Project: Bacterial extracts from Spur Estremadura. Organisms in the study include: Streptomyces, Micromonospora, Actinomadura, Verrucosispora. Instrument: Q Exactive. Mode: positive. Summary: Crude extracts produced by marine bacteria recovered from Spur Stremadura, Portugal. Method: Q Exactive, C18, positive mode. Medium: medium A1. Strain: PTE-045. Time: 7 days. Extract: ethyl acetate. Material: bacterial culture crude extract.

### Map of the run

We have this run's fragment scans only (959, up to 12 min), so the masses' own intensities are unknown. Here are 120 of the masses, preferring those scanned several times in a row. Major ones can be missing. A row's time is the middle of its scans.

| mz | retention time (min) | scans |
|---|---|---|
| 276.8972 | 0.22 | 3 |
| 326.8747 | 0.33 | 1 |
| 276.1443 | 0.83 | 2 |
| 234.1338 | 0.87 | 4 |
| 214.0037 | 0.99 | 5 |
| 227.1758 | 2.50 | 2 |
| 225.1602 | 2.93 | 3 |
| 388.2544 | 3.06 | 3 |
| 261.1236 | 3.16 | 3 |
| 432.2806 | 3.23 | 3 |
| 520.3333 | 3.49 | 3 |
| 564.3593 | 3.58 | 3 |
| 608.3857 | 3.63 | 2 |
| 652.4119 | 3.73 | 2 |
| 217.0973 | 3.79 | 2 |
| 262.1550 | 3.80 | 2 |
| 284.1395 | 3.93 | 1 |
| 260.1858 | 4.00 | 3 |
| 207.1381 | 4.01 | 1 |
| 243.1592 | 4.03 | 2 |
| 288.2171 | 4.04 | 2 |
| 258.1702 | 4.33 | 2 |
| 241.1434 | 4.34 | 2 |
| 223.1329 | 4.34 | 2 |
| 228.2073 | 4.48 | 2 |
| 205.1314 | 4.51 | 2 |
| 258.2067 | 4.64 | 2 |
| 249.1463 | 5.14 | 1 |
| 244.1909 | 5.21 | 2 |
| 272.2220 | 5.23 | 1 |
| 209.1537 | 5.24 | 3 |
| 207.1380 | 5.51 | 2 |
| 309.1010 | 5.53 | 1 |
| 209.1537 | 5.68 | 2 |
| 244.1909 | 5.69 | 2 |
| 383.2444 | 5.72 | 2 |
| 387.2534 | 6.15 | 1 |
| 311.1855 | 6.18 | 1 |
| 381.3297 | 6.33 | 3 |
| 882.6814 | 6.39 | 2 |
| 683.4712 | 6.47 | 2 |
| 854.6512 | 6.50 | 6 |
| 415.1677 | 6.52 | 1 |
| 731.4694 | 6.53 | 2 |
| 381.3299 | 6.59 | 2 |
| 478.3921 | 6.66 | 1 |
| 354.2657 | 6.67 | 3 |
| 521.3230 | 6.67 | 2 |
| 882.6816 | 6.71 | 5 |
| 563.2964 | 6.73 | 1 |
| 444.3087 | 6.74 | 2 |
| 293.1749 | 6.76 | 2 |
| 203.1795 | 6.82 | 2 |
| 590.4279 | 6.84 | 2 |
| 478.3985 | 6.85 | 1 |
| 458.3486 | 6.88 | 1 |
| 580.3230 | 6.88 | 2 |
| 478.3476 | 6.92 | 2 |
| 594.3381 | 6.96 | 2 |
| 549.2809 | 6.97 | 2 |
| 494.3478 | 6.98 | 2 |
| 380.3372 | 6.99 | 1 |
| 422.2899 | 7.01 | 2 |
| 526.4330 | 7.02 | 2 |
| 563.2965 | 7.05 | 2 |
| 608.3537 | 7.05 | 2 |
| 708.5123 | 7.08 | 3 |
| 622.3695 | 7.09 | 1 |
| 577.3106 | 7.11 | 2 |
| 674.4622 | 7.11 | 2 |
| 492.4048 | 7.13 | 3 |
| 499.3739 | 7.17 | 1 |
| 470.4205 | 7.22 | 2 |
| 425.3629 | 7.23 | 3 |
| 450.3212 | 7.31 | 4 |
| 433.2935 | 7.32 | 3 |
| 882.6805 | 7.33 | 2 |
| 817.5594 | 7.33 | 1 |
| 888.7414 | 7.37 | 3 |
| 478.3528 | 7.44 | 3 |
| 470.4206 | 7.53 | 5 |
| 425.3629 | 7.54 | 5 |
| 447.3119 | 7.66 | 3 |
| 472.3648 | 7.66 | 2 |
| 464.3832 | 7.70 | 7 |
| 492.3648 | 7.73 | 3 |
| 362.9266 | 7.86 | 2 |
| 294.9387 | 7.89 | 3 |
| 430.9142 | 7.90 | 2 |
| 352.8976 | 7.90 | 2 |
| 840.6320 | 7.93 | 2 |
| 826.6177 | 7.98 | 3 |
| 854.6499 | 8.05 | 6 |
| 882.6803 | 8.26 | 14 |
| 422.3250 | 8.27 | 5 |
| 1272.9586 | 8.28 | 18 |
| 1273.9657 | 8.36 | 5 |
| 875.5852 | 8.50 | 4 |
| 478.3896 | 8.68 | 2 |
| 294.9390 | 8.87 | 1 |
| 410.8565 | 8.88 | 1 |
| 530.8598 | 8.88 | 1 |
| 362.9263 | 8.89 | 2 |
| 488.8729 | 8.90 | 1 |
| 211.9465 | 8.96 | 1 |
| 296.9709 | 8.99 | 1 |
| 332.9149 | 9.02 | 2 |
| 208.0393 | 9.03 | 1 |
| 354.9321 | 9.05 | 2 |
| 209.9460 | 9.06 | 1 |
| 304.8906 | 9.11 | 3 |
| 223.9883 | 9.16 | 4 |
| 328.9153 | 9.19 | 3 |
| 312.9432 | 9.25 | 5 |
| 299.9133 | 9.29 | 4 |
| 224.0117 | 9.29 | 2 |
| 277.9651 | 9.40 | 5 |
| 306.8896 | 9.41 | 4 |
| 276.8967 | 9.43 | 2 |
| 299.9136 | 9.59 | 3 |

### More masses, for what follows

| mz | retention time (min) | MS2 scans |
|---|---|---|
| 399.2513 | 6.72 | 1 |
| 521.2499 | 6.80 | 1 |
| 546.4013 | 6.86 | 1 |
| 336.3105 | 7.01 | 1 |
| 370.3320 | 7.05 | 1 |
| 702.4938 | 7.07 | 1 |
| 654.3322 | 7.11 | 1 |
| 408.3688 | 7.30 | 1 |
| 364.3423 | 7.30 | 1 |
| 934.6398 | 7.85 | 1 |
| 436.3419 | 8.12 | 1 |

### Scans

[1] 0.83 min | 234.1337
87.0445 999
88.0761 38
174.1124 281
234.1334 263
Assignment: [M+H]+ of C10H19NO5; best candidate, uncertain: 2-[2-acetyloxyethyl(2-hydroxyethyl)amino]ethyl acetate, CC(=O)OCCN(CCO)CCOC(C)=O. Likely class: Carboxylic acids and derivatives.
Possible structures for C10H19NO5 [M+H]+ (probability): 2-[2-acetyloxyethyl(2-hydroxyethyl)amino]ethyl acetate, CC(=O)OCCN(CCO)CCOC(C)=O 64%; something else 36%
Peak assignments: 87.0445 C4H7O2+; 174.1124 C8H16NO3+; 234.1334 C10H20NO5+ precursor

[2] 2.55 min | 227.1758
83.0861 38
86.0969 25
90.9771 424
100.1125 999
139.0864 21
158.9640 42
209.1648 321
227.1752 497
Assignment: [M+H]+ of C12H22N2O2; best candidate, uncertain: 1,8-diazacyclotetradecane-2,7-dione, O=C1CCCCC(=O)NCCCCCCN1.
Possible structures for C12H22N2O2 [M+H]+ (probability): 1,8-diazacyclotetradecane-2,7-dione, O=C1CCCCC(=O)NCCCCCCN1 65%; something else 35%
Peak assignments: 100.1125 C6H14N+; 209.1648 C12H21N2O+; 227.1752 C12H23N2O2+ precursor

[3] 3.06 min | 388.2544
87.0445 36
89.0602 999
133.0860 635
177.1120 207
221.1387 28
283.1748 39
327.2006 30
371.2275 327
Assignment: C16H34O9, seen as [M+NH4]+; assigned to Octaethylene glycol, OCCOCCOCCOCCOCCOCCOCCOCCO. Likely class: Organooxygen compounds.
Possible structures for C16H34O9 [M+NH4]+ (probability): Octaethylene glycol, OCCOCCOCCOCCOCCOCCOCCOCCO 91%; something else 9%
Peak assignments: 89.0602 C4H9O2+ (*CCOCCO); 133.0860 C6H13O3+ (*CCOCCOCCO); 177.1120 C8H17O4+ (*CCOCCOCCOCCO); 371.2275 C16H35O9+

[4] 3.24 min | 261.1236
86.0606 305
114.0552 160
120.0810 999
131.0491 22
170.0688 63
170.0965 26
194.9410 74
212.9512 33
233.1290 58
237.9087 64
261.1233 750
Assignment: [M+H]+ of C14H16N2O3. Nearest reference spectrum cyclo(Phe-4-Hyp), O=C1NC(Cc2ccccc2)C(=O)N2CC(O)CC12; the fit is partial, so an isomer is as likely. The isomer cyclo(-L-Phe-D-6-Hyp) (O=C1C(Cc2ccccc2)NC(=O)C2(O)CCCN12) fits about as well. (Organic acids and derivatives > Carboxylic acids and derivatives).
Peak assignments: 114.0552 C5H8NO2+; 120.0810 C8H10N+; 131.0491 C9H7O+; 233.1290 C13H17N2O2+; 261.1233 C14H17N2O3+ precursor

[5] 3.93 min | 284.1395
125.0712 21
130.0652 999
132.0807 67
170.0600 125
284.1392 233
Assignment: [M+H]+ of cyclo(L-Trp-L-Pro) (C16H17N3O2); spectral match. O=C1NC(Cc2c[nH]c3ccccc23)C(=O)N2CCCC12. Class: Carboxylic acids and derivatives.
Peak assignments: 125.0712 C6H9N2O+; 130.0652 C9H8N+ indolylmethyl (quinolinium); 132.0807 C9H10N+ (*Cc1c[nH]c2ccccc12); 170.0600 C11H8NO+; 284.1392 C16H18N3O2+ precursor

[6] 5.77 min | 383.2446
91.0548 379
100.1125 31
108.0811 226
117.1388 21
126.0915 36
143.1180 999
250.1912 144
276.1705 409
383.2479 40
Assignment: Likely 1-benzyl-3-[6-(benzylcarbamoylamino)hexyl]urea, O=C(NCCCCCCNC(=O)NCc1ccccc1)NCc1ccccc1 (C22H30N4O2, [M+H]+). Likely class: Benzene and substituted derivatives.
Possible structures for C22H30N4O2 [M+H]+ (probability): 1-benzyl-3-[6-(benzylcarbamoylamino)hexyl]urea, O=C(NCCCCCCNC(=O)NCc1ccccc1)NCc1ccccc1 74%; something else 26%
Peak assignments: 91.0548 C7H7+ benzyl/tropylium; 108.0811 C7H10N+ (*NCc1ccccc1); 143.1180 C7H15N2O+; 250.1912 C14H24N3O+ (*NCCCCCCNC(=O)NCc1ccccc1); 276.1705 C15H22N3O2+ (*C(=O)NCCCCCCNC(=O)NCc1ccccc1); 383.2479 C22H31N4O2+ precursor

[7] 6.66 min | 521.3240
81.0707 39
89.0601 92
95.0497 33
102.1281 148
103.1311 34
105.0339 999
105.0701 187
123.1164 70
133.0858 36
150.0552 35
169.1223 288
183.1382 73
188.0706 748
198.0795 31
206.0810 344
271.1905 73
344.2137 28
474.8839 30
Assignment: Tentatively CCCCCCC1C(=O)OC(C)C(NC(=O)c2ccccc2)C(=O)OCC(C)C1OC(=O)C(C)CC or a related isomer (C28H41NO7, [M+NH4]+). Likely class: Carboxylic acids and derivatives.
Peak assignments: 102.1281 C6H16N+; 105.0339 C7H5O+; 105.0701 C8H9+; 123.1164 C9H15+; 169.1223 C10H17O2+; 183.1382 C11H19O2+; 188.0706 C11H10NO2+; 206.0810 C11H12NO3+; 271.1905 C15H27O4+

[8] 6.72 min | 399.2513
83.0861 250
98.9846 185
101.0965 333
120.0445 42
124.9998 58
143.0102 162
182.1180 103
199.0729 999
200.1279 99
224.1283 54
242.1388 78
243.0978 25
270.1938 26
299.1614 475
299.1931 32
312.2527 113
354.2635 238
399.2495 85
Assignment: C18H39O7P, [M+H]+: Tri(butoxyethyl)phosphate or an isomer (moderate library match). O(CCOCCCC)P(=O)(OCCOCCCC)OCCOCCCC. Compound class: Organic phosphoric acids and derivatives.
Peak assignments: 83.0861 C6H11+; 98.9846 H4O4P+; 101.0965 C6H13O+; 124.9998 C2H6O4P+; 143.0102 C2H8O5P+; 199.0729 C6H16O5P+; 299.1614 C12H28O6P+; 399.2495 C18H40O7P+ precursor

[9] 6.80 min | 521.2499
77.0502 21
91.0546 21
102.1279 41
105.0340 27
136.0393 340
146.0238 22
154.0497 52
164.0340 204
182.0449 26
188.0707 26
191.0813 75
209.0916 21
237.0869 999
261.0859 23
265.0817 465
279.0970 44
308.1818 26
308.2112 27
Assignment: C26H36N2O9, seen as [M+H]+. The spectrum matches Antimycin A3, CCCCC1C(=O)OC(C)C(NC(=O)c2cccc(NC=O)c2O)C(=O)OC(C)C1OC(=O)CC(C)C (MSI level 2). Belongs to Benzene and substituted derivatives.
Peak assignments: 136.0393 C7H6NO2+ (*c1cccc(NC=O)c1O); 154.0497 C7H8NO3+; 164.0340 C8H6NO3+ (*C(=O)c1cccc(NC=O)c1O); 182.0449 C8H8NO4+; 191.0813 C10H11N2O2+; 209.0916 C10H13N2O3+; 237.0869 C11H13N2O4+; 265.0817 C12H13N2O5+

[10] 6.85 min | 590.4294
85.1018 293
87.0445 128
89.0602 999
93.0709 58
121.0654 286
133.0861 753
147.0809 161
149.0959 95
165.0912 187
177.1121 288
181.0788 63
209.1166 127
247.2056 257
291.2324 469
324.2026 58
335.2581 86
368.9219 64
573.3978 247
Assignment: Tentatively CCCCCCCCCc1ccc(OCCOCCOCCOCCOCCOCCOCCOCCO)cc1 or a related isomer (C31H56O9, [M+NH4]+). Likely class: Phenol ethers.
Possible structures for C31H56O9 [M+NH4]+ (probability): CCCCCCCCCc1ccc(OCCOCCOCCOCCOCCOCCOCCOCCO)cc1 30%; CCCCCCC(C)(C)c1ccc(OCCOCCOCCOCCOCCOCCOCCOCCO)cc1 20%; something else 50%
Peak assignments: 85.1018 C6H13+; 87.0445 C4H7O2+; 121.0654 C8H9O+; 147.0809 C10H11O+; 149.0959 C10H13O+; 165.0912 C10H13O2+; 209.1166 C12H17O3+; 247.2056 C17H27O+; 291.2324 C19H31O2+; 324.2026 C14H30NO7+; 573.3978 C31H57O9+

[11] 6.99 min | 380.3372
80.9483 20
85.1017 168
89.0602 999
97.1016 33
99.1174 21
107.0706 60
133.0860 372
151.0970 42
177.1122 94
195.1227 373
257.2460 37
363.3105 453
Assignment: [M+NH4]+ of C20H42O5; probably 3,6,9,12-Tetraoxatetracosan-1-ol, CCCCCCCCCCCCOCCOCCOCCOCCO or a near isomer. Likely class: Organooxygen compounds.
Peak assignments: 85.1017 C6H13+; 107.0706 C4H11O3+; 151.0970 C6H15O4+; 195.1227 C8H19O5+; 363.3105 C20H43O5+

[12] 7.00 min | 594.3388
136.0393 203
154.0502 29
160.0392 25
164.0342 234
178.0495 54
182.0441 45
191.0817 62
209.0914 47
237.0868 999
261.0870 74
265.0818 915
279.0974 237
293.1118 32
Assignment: Tentatively Antimycin A16, CCCCCCC1C(=O)OC(C)C(NC(=O)c2cccc(NC=O)c2O)C(=O)OC(C)C1OC(=O)CCC(C)CC or a related isomer (C30H44N2O9, [M+NH4]+). Likely class: Benzene and substituted derivatives.
Peak assignments: 136.0393 C7H6NO2+; 164.0342 C8H6NO3+; 178.0495 C9H8NO3+; 182.0441 C8H8NO4+; 191.0817 C10H11N2O2+; 209.0914 C10H13N2O3+; 237.0868 C11H13N2O4+; 261.0870 C13H13N2O4+; 265.0818 C12H13N2O5+; 279.0974 C13H15N2O5+

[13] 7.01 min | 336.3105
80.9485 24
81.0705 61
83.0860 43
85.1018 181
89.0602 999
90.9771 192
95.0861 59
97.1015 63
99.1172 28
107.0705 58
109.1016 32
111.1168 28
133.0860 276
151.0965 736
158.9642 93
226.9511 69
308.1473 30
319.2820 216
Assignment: Tentatively Triethylene Glycol Monododecyl Ether, CCCCCCCCCCCCOCCOCCOCCO or a related isomer (C18H38O4, [M+NH4]+). Likely class: Organooxygen compounds.
Peak assignments: 81.0705 C6H9+; 83.0860 C6H11+; 85.1018 C6H13+; 95.0861 C7H11+; 97.1015 C7H13+; 107.0705 C4H11O3+; 151.0965 C6H15O4+

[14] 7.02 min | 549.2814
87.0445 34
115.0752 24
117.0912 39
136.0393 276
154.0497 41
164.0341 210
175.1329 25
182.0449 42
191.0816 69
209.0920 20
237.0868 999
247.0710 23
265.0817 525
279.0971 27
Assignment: [M+H]+, C28H40N2O9, CCCCCCC1C(=O)OC(C)C(NC(=O)c2cccc(NC=O)c2O)C(=O)OC(C)C1OC(=O)CC(C)C, Antimycin A [level 2]. Class: Organic acids and derivatives / Carboxylic acids and derivatives.
Peak assignments: 136.0393 C7H6NO2+ (*c1cccc(NC=O)c1O); 154.0497 C7H8NO3+; 164.0341 C8H6NO3+ (*C(=O)c1cccc(NC=O)c1O); 182.0449 C8H8NO4+; 191.0816 C10H11N2O2+; 209.0920 C10H13N2O3+; 237.0868 C11H13N2O4+; 247.0710 C12H11N2O4+; 265.0817 C12H13N2O5+

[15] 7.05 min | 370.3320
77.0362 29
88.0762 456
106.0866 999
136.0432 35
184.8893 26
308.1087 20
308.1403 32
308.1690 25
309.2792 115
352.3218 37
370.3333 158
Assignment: Likely the lipid FA 18:1 amide of diethanolamine (C22H43NO3, [M+H]+).
Peak assignments: 88.0762 C4H10NO+; 106.0866 C4H12NO2+; 309.2792 C20H37O2+; 370.3333 C22H44NO3+ precursor

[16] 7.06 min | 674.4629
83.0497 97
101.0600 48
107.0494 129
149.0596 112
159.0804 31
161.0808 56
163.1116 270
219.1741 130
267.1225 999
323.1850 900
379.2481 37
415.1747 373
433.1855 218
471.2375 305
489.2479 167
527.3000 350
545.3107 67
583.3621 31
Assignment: Likely CC(C)(C)c1cc(CCC(=O)OCC(CO)(CO)COC(=O)CCc2cc(C(C)(C)C)c(O)c(C(C)(C)C)c2)cc(C(C)(C)C)c1O (C39H60O8, [M+NH4]+). Likely class: Benzene and substituted derivatives.
Possible structures for C39H60O8 [M+NH4]+ (probability): CC(C)(C)c1cc(CCC(=O)OCC(CO)(CO)COC(=O)CCc2cc(C(C)(C)C)c(O)c(C(C)(C)C)c2)cc(C(C)(C)C)c1O 77%; something else 23%
Peak assignments: 83.0497 C5H7O+; 101.0600 C5H9O2+; 107.0494 C7H7O+ hydroxybenzyl; 149.0596 C9H9O2+; 161.0808 C7H13O4+; 163.1116 C11H15O+; 219.1741 C15H23O+ (*Cc1cc(C(C)(C)C)c(O)c(C(C)(C)C)c1); 267.1225 C14H19O5+; 323.1850 C18H27O5+; 433.1855 C23H29O8+; 489.2479 C27H37O8+; 545.3107 C31H45O8+

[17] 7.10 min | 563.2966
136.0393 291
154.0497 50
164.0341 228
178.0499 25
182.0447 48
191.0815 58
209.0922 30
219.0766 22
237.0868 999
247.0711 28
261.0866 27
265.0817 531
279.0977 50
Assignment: Tentatively CCCCCCCC1C(=O)OC(C)C(NC(=O)c2cccc(NC=O)c2O)C(=O)OC(C)C1OC(=O)CC(C)C or a related isomer (C29H42N2O9, [M+H]+). Likely class: Benzene and substituted derivatives.
Possible structures for C29H42N2O9 [M+H]+ (probability): CCCCCCCC1C(=O)OC(C)C(NC(=O)c2cccc(NC=O)c2O)C(=O)OC(C)C1OC(=O)CC(C)C 19%; something else 81%
Peak assignments: 136.0393 C7H6NO2+; 154.0497 C7H8NO3+; 164.0341 C8H6NO3+; 182.0447 C8H8NO4+; 191.0815 C10H11N2O2+; 237.0868 C11H13N2O4+; 265.0817 C12H13N2O5+; 279.0977 C13H15N2O5+

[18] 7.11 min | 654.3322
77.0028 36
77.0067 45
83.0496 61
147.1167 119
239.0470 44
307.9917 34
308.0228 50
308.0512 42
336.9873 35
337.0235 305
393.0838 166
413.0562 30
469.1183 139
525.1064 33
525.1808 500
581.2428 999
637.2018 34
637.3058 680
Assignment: [M+NH4]+ of C33H50O8P2; best candidate, uncertain: CC(C)(C)c1ccc(OP2(=O)OCC3(CO2)COP(=O)(Oc2ccc(C(C)(C)C)cc2C(C)(C)C)OC3)c(C(C)(C)C)c1. Likely class: Organic phosphoric acids and derivatives.
Possible structures for C33H50O8P2 [M+NH4]+ (probability): CC(C)(C)c1ccc(OP2(=O)OCC3(CO2)COP(=O)(Oc2ccc(C(C)(C)C)cc2C(C)(C)C)OC3)c(C(C)(C)C)c1 66%; something else 34%
Peak assignments: 83.0496 C5H7O+; 147.1167 C11H15+; 239.0470 C11H12O4P+; 308.0228 C13H12NO4P2+; 337.0235 C11H15O8P2+; 469.1183 C21H27O8P2+; 525.1808 C25H35O8P2+; 581.2428 C29H43O8P2+; 637.3058 C33H51O8P2+

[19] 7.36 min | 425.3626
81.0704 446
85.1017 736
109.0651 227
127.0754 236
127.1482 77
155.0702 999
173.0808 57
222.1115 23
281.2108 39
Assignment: Likely DINCH, CC(C)CCCCCCOC(=O)C1CCCCC1C(=O)OCCCCCCC(C)C (C26H48O4, [M+H]+). Likely class: Fatty Acyls.
Possible structures for C26H48O4 [M+H]+ (probability): DINCH, CC(C)CCCCCCOC(=O)C1CCCCC1C(=O)OCCCCCCC(C)C 82%; dinonyl cyclohexane-1,2-dicarboxylate, CCCCCCCCCOC(=O)C1CCCCC1C(=O)OCCCCCCCCC 4%; something else 14%
Peak assignments: 81.0704 C6H9+; 85.1017 C6H13+ (*CCCC(C)C); 109.0651 C7H9O+; 127.0754 C7H11O2+; 127.1482 C9H19+ (*CCCCCCC(C)C); 155.0702 C8H11O3+; 173.0808 C8H13O4+

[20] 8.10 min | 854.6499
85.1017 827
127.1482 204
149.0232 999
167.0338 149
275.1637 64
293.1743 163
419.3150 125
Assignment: Tentatively Diisononyl phthalate, CC(C)CCCCCCOC(=O)c1ccccc1C(=O)OCCCCCCC(C)C or a related isomer (C26H42O4, [2M+NH4]+). Likely class: Benzene and substituted derivatives. This ion alone may not settle the call.
Peak assignments: 85.1017 C6H13+; 127.1482 C9H19+; 149.0232 C8H5O3+; 167.0338 C8H7O4+; 275.1637 C17H23O3+; 293.1743 C17H25O4+; 419.3150 C26H43O4+

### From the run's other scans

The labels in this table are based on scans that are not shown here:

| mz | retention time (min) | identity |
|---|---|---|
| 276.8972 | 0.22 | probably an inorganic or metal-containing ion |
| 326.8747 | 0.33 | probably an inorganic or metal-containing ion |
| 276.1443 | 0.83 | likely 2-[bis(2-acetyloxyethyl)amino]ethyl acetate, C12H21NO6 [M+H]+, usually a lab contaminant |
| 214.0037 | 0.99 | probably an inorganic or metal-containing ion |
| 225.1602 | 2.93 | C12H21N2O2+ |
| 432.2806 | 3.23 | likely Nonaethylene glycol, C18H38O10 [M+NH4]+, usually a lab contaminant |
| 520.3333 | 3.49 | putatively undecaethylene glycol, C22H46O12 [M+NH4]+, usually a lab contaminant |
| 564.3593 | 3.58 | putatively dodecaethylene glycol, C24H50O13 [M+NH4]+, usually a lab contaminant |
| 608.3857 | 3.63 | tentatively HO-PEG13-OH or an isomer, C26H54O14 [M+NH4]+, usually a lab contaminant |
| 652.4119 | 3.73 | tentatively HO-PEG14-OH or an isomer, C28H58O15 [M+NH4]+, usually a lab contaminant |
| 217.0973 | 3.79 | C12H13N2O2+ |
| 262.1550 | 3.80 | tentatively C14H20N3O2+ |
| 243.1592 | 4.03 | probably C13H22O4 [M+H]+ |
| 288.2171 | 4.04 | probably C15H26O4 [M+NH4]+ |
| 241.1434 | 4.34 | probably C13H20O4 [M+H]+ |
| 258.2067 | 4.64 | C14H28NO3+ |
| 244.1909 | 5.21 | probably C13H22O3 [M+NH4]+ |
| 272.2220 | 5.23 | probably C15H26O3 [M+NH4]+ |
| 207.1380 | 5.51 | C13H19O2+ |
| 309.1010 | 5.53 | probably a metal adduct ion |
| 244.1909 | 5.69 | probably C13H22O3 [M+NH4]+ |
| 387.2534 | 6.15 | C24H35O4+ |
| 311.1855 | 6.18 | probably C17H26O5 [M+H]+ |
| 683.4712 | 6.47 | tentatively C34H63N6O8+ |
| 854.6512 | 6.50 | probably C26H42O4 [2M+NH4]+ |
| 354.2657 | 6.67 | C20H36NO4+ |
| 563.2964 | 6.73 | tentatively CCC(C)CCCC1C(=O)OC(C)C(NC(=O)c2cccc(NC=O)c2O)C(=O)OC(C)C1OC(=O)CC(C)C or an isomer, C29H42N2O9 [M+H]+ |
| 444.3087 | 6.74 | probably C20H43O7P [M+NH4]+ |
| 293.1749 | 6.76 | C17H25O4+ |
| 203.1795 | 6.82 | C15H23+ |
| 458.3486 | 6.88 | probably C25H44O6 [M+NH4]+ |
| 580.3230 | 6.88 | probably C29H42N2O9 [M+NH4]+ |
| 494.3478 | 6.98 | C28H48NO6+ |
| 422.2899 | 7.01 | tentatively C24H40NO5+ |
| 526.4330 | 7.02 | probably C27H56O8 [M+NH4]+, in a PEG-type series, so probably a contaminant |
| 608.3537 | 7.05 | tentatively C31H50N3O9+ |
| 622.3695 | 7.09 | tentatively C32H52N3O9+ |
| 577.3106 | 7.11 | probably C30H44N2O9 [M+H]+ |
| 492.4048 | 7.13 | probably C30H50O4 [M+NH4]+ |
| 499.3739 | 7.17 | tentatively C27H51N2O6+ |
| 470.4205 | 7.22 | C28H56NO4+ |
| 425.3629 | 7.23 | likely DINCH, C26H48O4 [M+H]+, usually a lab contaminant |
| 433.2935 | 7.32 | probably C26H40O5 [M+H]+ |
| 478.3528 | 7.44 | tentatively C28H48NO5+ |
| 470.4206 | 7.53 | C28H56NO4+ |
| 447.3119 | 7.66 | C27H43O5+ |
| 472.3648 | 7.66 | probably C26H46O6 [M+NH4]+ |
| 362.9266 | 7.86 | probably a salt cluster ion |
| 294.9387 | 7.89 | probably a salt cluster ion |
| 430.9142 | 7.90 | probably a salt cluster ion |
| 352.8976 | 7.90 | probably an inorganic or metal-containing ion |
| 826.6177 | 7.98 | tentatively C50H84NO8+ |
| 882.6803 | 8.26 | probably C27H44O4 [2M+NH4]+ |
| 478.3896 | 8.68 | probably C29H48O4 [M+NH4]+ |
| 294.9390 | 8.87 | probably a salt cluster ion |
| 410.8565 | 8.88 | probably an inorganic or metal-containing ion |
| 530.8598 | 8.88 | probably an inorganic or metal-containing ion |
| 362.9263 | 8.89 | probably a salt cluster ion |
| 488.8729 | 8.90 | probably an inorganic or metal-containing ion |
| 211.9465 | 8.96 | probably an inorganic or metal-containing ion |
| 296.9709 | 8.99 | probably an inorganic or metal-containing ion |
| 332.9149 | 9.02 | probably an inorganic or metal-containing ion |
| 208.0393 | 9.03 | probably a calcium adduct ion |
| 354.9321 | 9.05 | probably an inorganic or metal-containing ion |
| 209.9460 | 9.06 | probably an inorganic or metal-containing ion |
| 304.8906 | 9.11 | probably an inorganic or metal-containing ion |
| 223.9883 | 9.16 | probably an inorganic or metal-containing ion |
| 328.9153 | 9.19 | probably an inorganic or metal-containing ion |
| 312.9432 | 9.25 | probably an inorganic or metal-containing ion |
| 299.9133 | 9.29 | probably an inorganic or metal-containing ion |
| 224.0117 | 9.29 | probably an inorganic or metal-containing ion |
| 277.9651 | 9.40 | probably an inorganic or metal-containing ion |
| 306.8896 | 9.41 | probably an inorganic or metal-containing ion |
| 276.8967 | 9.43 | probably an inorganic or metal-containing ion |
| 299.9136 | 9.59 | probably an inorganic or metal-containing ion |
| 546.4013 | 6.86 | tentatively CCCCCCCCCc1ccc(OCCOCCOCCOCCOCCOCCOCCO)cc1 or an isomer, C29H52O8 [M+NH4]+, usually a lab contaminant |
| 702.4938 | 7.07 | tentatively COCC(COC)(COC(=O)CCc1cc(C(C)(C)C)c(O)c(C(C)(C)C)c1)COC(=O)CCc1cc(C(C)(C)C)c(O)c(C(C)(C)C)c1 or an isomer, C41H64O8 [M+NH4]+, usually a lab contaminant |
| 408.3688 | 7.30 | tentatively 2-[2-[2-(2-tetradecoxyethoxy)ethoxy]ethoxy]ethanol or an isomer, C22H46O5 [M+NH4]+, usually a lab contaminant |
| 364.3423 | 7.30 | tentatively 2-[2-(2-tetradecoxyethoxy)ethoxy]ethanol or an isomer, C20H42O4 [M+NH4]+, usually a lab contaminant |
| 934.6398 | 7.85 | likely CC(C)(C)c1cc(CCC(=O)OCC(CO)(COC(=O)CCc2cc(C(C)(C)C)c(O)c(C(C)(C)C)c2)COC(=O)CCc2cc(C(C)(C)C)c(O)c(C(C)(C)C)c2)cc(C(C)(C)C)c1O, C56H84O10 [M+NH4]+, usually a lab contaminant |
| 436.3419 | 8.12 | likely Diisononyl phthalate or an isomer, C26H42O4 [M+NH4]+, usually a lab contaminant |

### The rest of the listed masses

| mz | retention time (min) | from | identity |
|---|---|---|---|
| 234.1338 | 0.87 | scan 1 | tentatively 2-[2-acetyloxyethyl(2-hydroxyethyl)amino]ethyl acetate, C10H19NO5 [M+H]+ |
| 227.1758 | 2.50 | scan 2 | tentatively 1,8-diazacyclotetradecane-2,7-dione, C12H22N2O2 [M+H]+, usually a lab contaminant |
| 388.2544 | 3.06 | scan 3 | Octaethylene glycol, C16H34O9 [M+NH4]+, usually a lab contaminant |
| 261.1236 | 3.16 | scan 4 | tentatively cyclo(Phe-4-Hyp) or an isomer, C14H16N2O3 [M+H]+ |
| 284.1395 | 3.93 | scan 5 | putatively cyclo(L-Trp-L-Pro), C16H17N3O2 [M+H]+ |
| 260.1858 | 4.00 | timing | probably [M+NH4]+ of the molecule that gives 243.1592 (C13H22O4) |
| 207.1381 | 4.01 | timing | probably [M+H-2H2O]+ of the molecule that gives 243.1592 (C13H22O4) |
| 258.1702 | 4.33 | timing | probably [M+NH4]+ of the molecule that gives 241.1434 (C13H20O4) |
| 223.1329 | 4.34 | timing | probably [M+H-H2O]+ of the molecule that gives 241.1434 (C13H20O4) |
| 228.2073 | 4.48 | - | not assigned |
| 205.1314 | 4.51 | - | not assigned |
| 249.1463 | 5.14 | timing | probably [M+Na]+ of the molecule that gives 244.1909 (C13H22O3) |
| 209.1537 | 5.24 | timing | probably [M+H-H2O]+ of the molecule that gives 244.1909 (C13H22O3) |
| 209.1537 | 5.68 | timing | probably [M+H-H2O]+ of the molecule that gives 244.1909 (C13H22O3) |
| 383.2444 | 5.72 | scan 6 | likely 1-benzyl-3-[6-(benzylcarbamoylamino)hexyl]urea, C22H30N4O2 [M+H]+, usually a lab contaminant |
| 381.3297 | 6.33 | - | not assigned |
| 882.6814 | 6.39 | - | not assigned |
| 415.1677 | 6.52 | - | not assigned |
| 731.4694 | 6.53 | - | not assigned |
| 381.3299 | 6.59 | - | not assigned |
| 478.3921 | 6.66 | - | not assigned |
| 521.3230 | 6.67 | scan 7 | tentatively CCCCCCC1C(=O)OC(C)C(NC(=O)c2ccccc2)C(=O)OCC(C)C1OC(=O)C(C)CC or an isomer, C28H41NO7 [M+NH4]+ |
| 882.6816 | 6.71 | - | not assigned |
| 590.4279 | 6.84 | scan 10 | tentatively CCCCCCCCCc1ccc(OCCOCCOCCOCCOCCOCCOCCOCCO)cc1 or an isomer, C31H56O9 [M+NH4]+, usually a lab contaminant |
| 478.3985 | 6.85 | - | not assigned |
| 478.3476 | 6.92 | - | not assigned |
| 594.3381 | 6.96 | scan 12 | tentatively Antimycin A16 or an isomer, C30H44N2O9 [M+NH4]+ |
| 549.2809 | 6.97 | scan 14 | putatively Antimycin A, C28H40N2O9 [M+H]+ |
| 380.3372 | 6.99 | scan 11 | likely 3,6,9,12-Tetraoxatetracosan-1-ol or an isomer, C20H42O5 [M+NH4]+, usually a lab contaminant |
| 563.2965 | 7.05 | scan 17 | tentatively CCCCCCCC1C(=O)OC(C)C(NC(=O)c2cccc(NC=O)c2O)C(=O)OC(C)C1OC(=O)CC(C)C or an isomer, C29H42N2O9 [M+H]+ |
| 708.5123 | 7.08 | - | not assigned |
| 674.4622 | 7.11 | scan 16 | likely CC(C)(C)c1cc(CCC(=O)OCC(CO)(CO)COC(=O)CCc2cc(C(C)(C)C)c(O)c(C(C)(C)C)c2)cc(C(C)(C)C)c1O, C39H60O8 [M+NH4]+, usually a lab contaminant |
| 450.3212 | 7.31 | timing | probably [M+NH4]+ of the molecule that gives 433.2935 (C26H40O5) |
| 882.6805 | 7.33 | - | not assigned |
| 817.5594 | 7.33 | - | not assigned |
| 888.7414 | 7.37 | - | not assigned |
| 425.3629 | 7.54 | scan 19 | likely DINCH, C26H48O4 [M+H]+, usually a lab contaminant |
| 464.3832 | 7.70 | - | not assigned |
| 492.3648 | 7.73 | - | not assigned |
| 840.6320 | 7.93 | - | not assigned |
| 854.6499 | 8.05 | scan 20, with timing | probably [2M+NH4]+ of the molecule that gives 436.3419 (likely Diisononyl phthalate or an isomer), usually a lab contaminant |
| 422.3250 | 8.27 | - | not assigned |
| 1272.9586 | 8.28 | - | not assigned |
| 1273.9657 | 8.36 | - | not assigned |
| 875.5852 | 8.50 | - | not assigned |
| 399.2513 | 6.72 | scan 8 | tentatively Tri(butoxyethyl)phosphate or an isomer, C18H39O7P [M+H]+, usually a lab contaminant |
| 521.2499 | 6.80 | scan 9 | putatively Antimycin A3, C26H36N2O9 [M+H]+ |
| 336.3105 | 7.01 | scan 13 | tentatively Triethylene Glycol Monododecyl Ether or an isomer, C18H38O4 [M+NH4]+, usually a lab contaminant |
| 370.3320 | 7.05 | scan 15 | likely FA 18:1 amide of diethanolamine, C22H43NO3 [M+H]+, usually a lab contaminant |
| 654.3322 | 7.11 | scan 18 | tentatively CC(C)(C)c1ccc(OP2(=O)OCC3(CO2)COP(=O)(Oc2ccc(C(C)(C)C)cc2C(C)(C)C)OC3)c(C(C)(C)C)c1, C33H50O8P2 [M+NH4]+, usually a lab contaminant |

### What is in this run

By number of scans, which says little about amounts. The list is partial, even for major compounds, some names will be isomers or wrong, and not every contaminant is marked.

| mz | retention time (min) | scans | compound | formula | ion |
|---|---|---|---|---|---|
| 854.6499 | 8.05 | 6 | likely Diisononyl phthalate or an isomer, usually a lab contaminant | C26H42O4 | probably [2M+NH4]+ |
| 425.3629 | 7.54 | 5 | likely DINCH, usually a lab contaminant | C26H48O4 | [M+H]+ |
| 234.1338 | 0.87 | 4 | tentatively 2-[2-acetyloxyethyl(2-hydroxyethyl)amino]ethyl acetate | C10H19NO5 | [M+H]+ |
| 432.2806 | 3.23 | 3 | likely Nonaethylene glycol, usually a lab contaminant | C18H38O10 | [M+NH4]+ |
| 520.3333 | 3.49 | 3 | putatively undecaethylene glycol, usually a lab contaminant | C22H46O12 | [M+NH4]+ |
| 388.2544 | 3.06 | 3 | Octaethylene glycol, usually a lab contaminant | C16H34O9 | [M+NH4]+ |
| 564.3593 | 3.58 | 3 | putatively dodecaethylene glycol, usually a lab contaminant | C24H50O13 | [M+NH4]+ |
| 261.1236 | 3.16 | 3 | tentatively cyclo(Phe-4-Hyp) or an isomer | C14H16N2O3 | [M+H]+ |
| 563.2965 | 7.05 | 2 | tentatively CCCCCCCC1C(=O)OC(C)C(NC(=O)c2cccc(NC=O)c2O)C(=O)OC(C)C1OC(=O)CC(C)C or an isomer | C29H42N2O9 | [M+H]+ |
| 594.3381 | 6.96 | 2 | tentatively Antimycin A16 or an isomer | C30H44N2O9 | [M+NH4]+ |
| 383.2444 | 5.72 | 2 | likely 1-benzyl-3-[6-(benzylcarbamoylamino)hexyl]urea, usually a lab contaminant | C22H30N4O2 | [M+H]+ |
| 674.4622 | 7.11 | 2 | likely CC(C)(C)c1cc(CCC(=O)OCC(CO)(CO)COC(=O)CCc2cc(C(C)(C)C)c(O)c(C(C)(C)C)c2)cc(C(C)(C)C)c1O, usually a lab contaminant | C39H60O8 | [M+NH4]+ |
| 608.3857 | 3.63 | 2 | tentatively HO-PEG13-OH or an isomer, usually a lab contaminant | C26H54O14 | [M+NH4]+ |
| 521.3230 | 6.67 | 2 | tentatively CCCCCCC1C(=O)OC(C)C(NC(=O)c2ccccc2)C(=O)OCC(C)C1OC(=O)C(C)CC or an isomer | C28H41NO7 | [M+NH4]+ |
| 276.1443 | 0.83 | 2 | likely 2-[bis(2-acetyloxyethyl)amino]ethyl acetate, usually a lab contaminant | C12H21NO6 | [M+H]+ |
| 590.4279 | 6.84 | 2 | tentatively CCCCCCCCCc1ccc(OCCOCCOCCOCCOCCOCCOCCOCCO)cc1 or an isomer, usually a lab contaminant | C31H56O9 | [M+NH4]+ |
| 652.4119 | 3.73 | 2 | tentatively HO-PEG14-OH or an isomer, usually a lab contaminant | C28H58O15 | [M+NH4]+ |
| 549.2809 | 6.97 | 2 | putatively Antimycin A | C28H40N2O9 | [M+H]+ |
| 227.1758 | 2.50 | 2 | tentatively 1,8-diazacyclotetradecane-2,7-dione, usually a lab contaminant | C12H22N2O2 | [M+H]+ |
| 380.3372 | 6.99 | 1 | likely 3,6,9,12-Tetraoxatetracosan-1-ol or an isomer, usually a lab contaminant | C20H42O5 | [M+NH4]+ |
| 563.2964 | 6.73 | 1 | tentatively CCC(C)CCCC1C(=O)OC(C)C(NC(=O)c2cccc(NC=O)c2O)C(=O)OC(C)C1OC(=O)CC(C)C or an isomer | C29H42N2O9 | [M+H]+ |
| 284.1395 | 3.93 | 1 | putatively cyclo(L-Trp-L-Pro) | C16H17N3O2 | [M+H]+ |
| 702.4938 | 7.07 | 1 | tentatively COCC(COC)(COC(=O)CCc1cc(C(C)(C)C)c(O)c(C(C)(C)C)c1)COC(=O)CCc1cc(C(C)(C)C)c(O)c(C(C)(C)C)c1 or an isomer, usually a lab contaminant | C41H64O8 | [M+NH4]+ |
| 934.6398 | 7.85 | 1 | likely CC(C)(C)c1cc(CCC(=O)OCC(CO)(COC(=O)CCc2cc(C(C)(C)C)c(O)c(C(C)(C)C)c2)COC(=O)CCc2cc(C(C)(C)C)c(O)c(C(C)(C)C)c2)cc(C(C)(C)C)c1O, usually a lab contaminant | C56H84O10 | [M+NH4]+ |
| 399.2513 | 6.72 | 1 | tentatively Tri(butoxyethyl)phosphate or an isomer, usually a lab contaminant | C18H39O7P | [M+H]+ |
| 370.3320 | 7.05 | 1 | likely FA 18:1 amide of diethanolamine, usually a lab contaminant | C22H43NO3 | [M+H]+ |
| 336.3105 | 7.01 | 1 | tentatively Triethylene Glycol Monododecyl Ether or an isomer, usually a lab contaminant | C18H38O4 | [M+NH4]+ |
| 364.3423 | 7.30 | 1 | tentatively 2-[2-(2-tetradecoxyethoxy)ethoxy]ethanol or an isomer, usually a lab contaminant | C20H42O4 | [M+NH4]+ |
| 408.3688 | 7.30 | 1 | tentatively 2-[2-[2-(2-tetradecoxyethoxy)ethoxy]ethoxy]ethanol or an isomer, usually a lab contaminant | C22H46O5 | [M+NH4]+ |
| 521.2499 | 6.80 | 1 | putatively Antimycin A3 | C26H36N2O9 | [M+H]+ |
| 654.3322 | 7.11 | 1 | tentatively CC(C)(C)c1ccc(OP2(=O)OCC3(CO2)COP(=O)(Oc2ccc(C(C)(C)C)cc2C(C)(C)C)OC3)c(C(C)(C)C)c1, usually a lab contaminant | C33H50O8P2 | [M+NH4]+ |
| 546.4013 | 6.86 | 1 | tentatively CCCCCCCCCc1ccc(OCCOCCOCCOCCOCCOCCOCCO)cc1 or an isomer, usually a lab contaminant | C29H52O8 | [M+NH4]+ |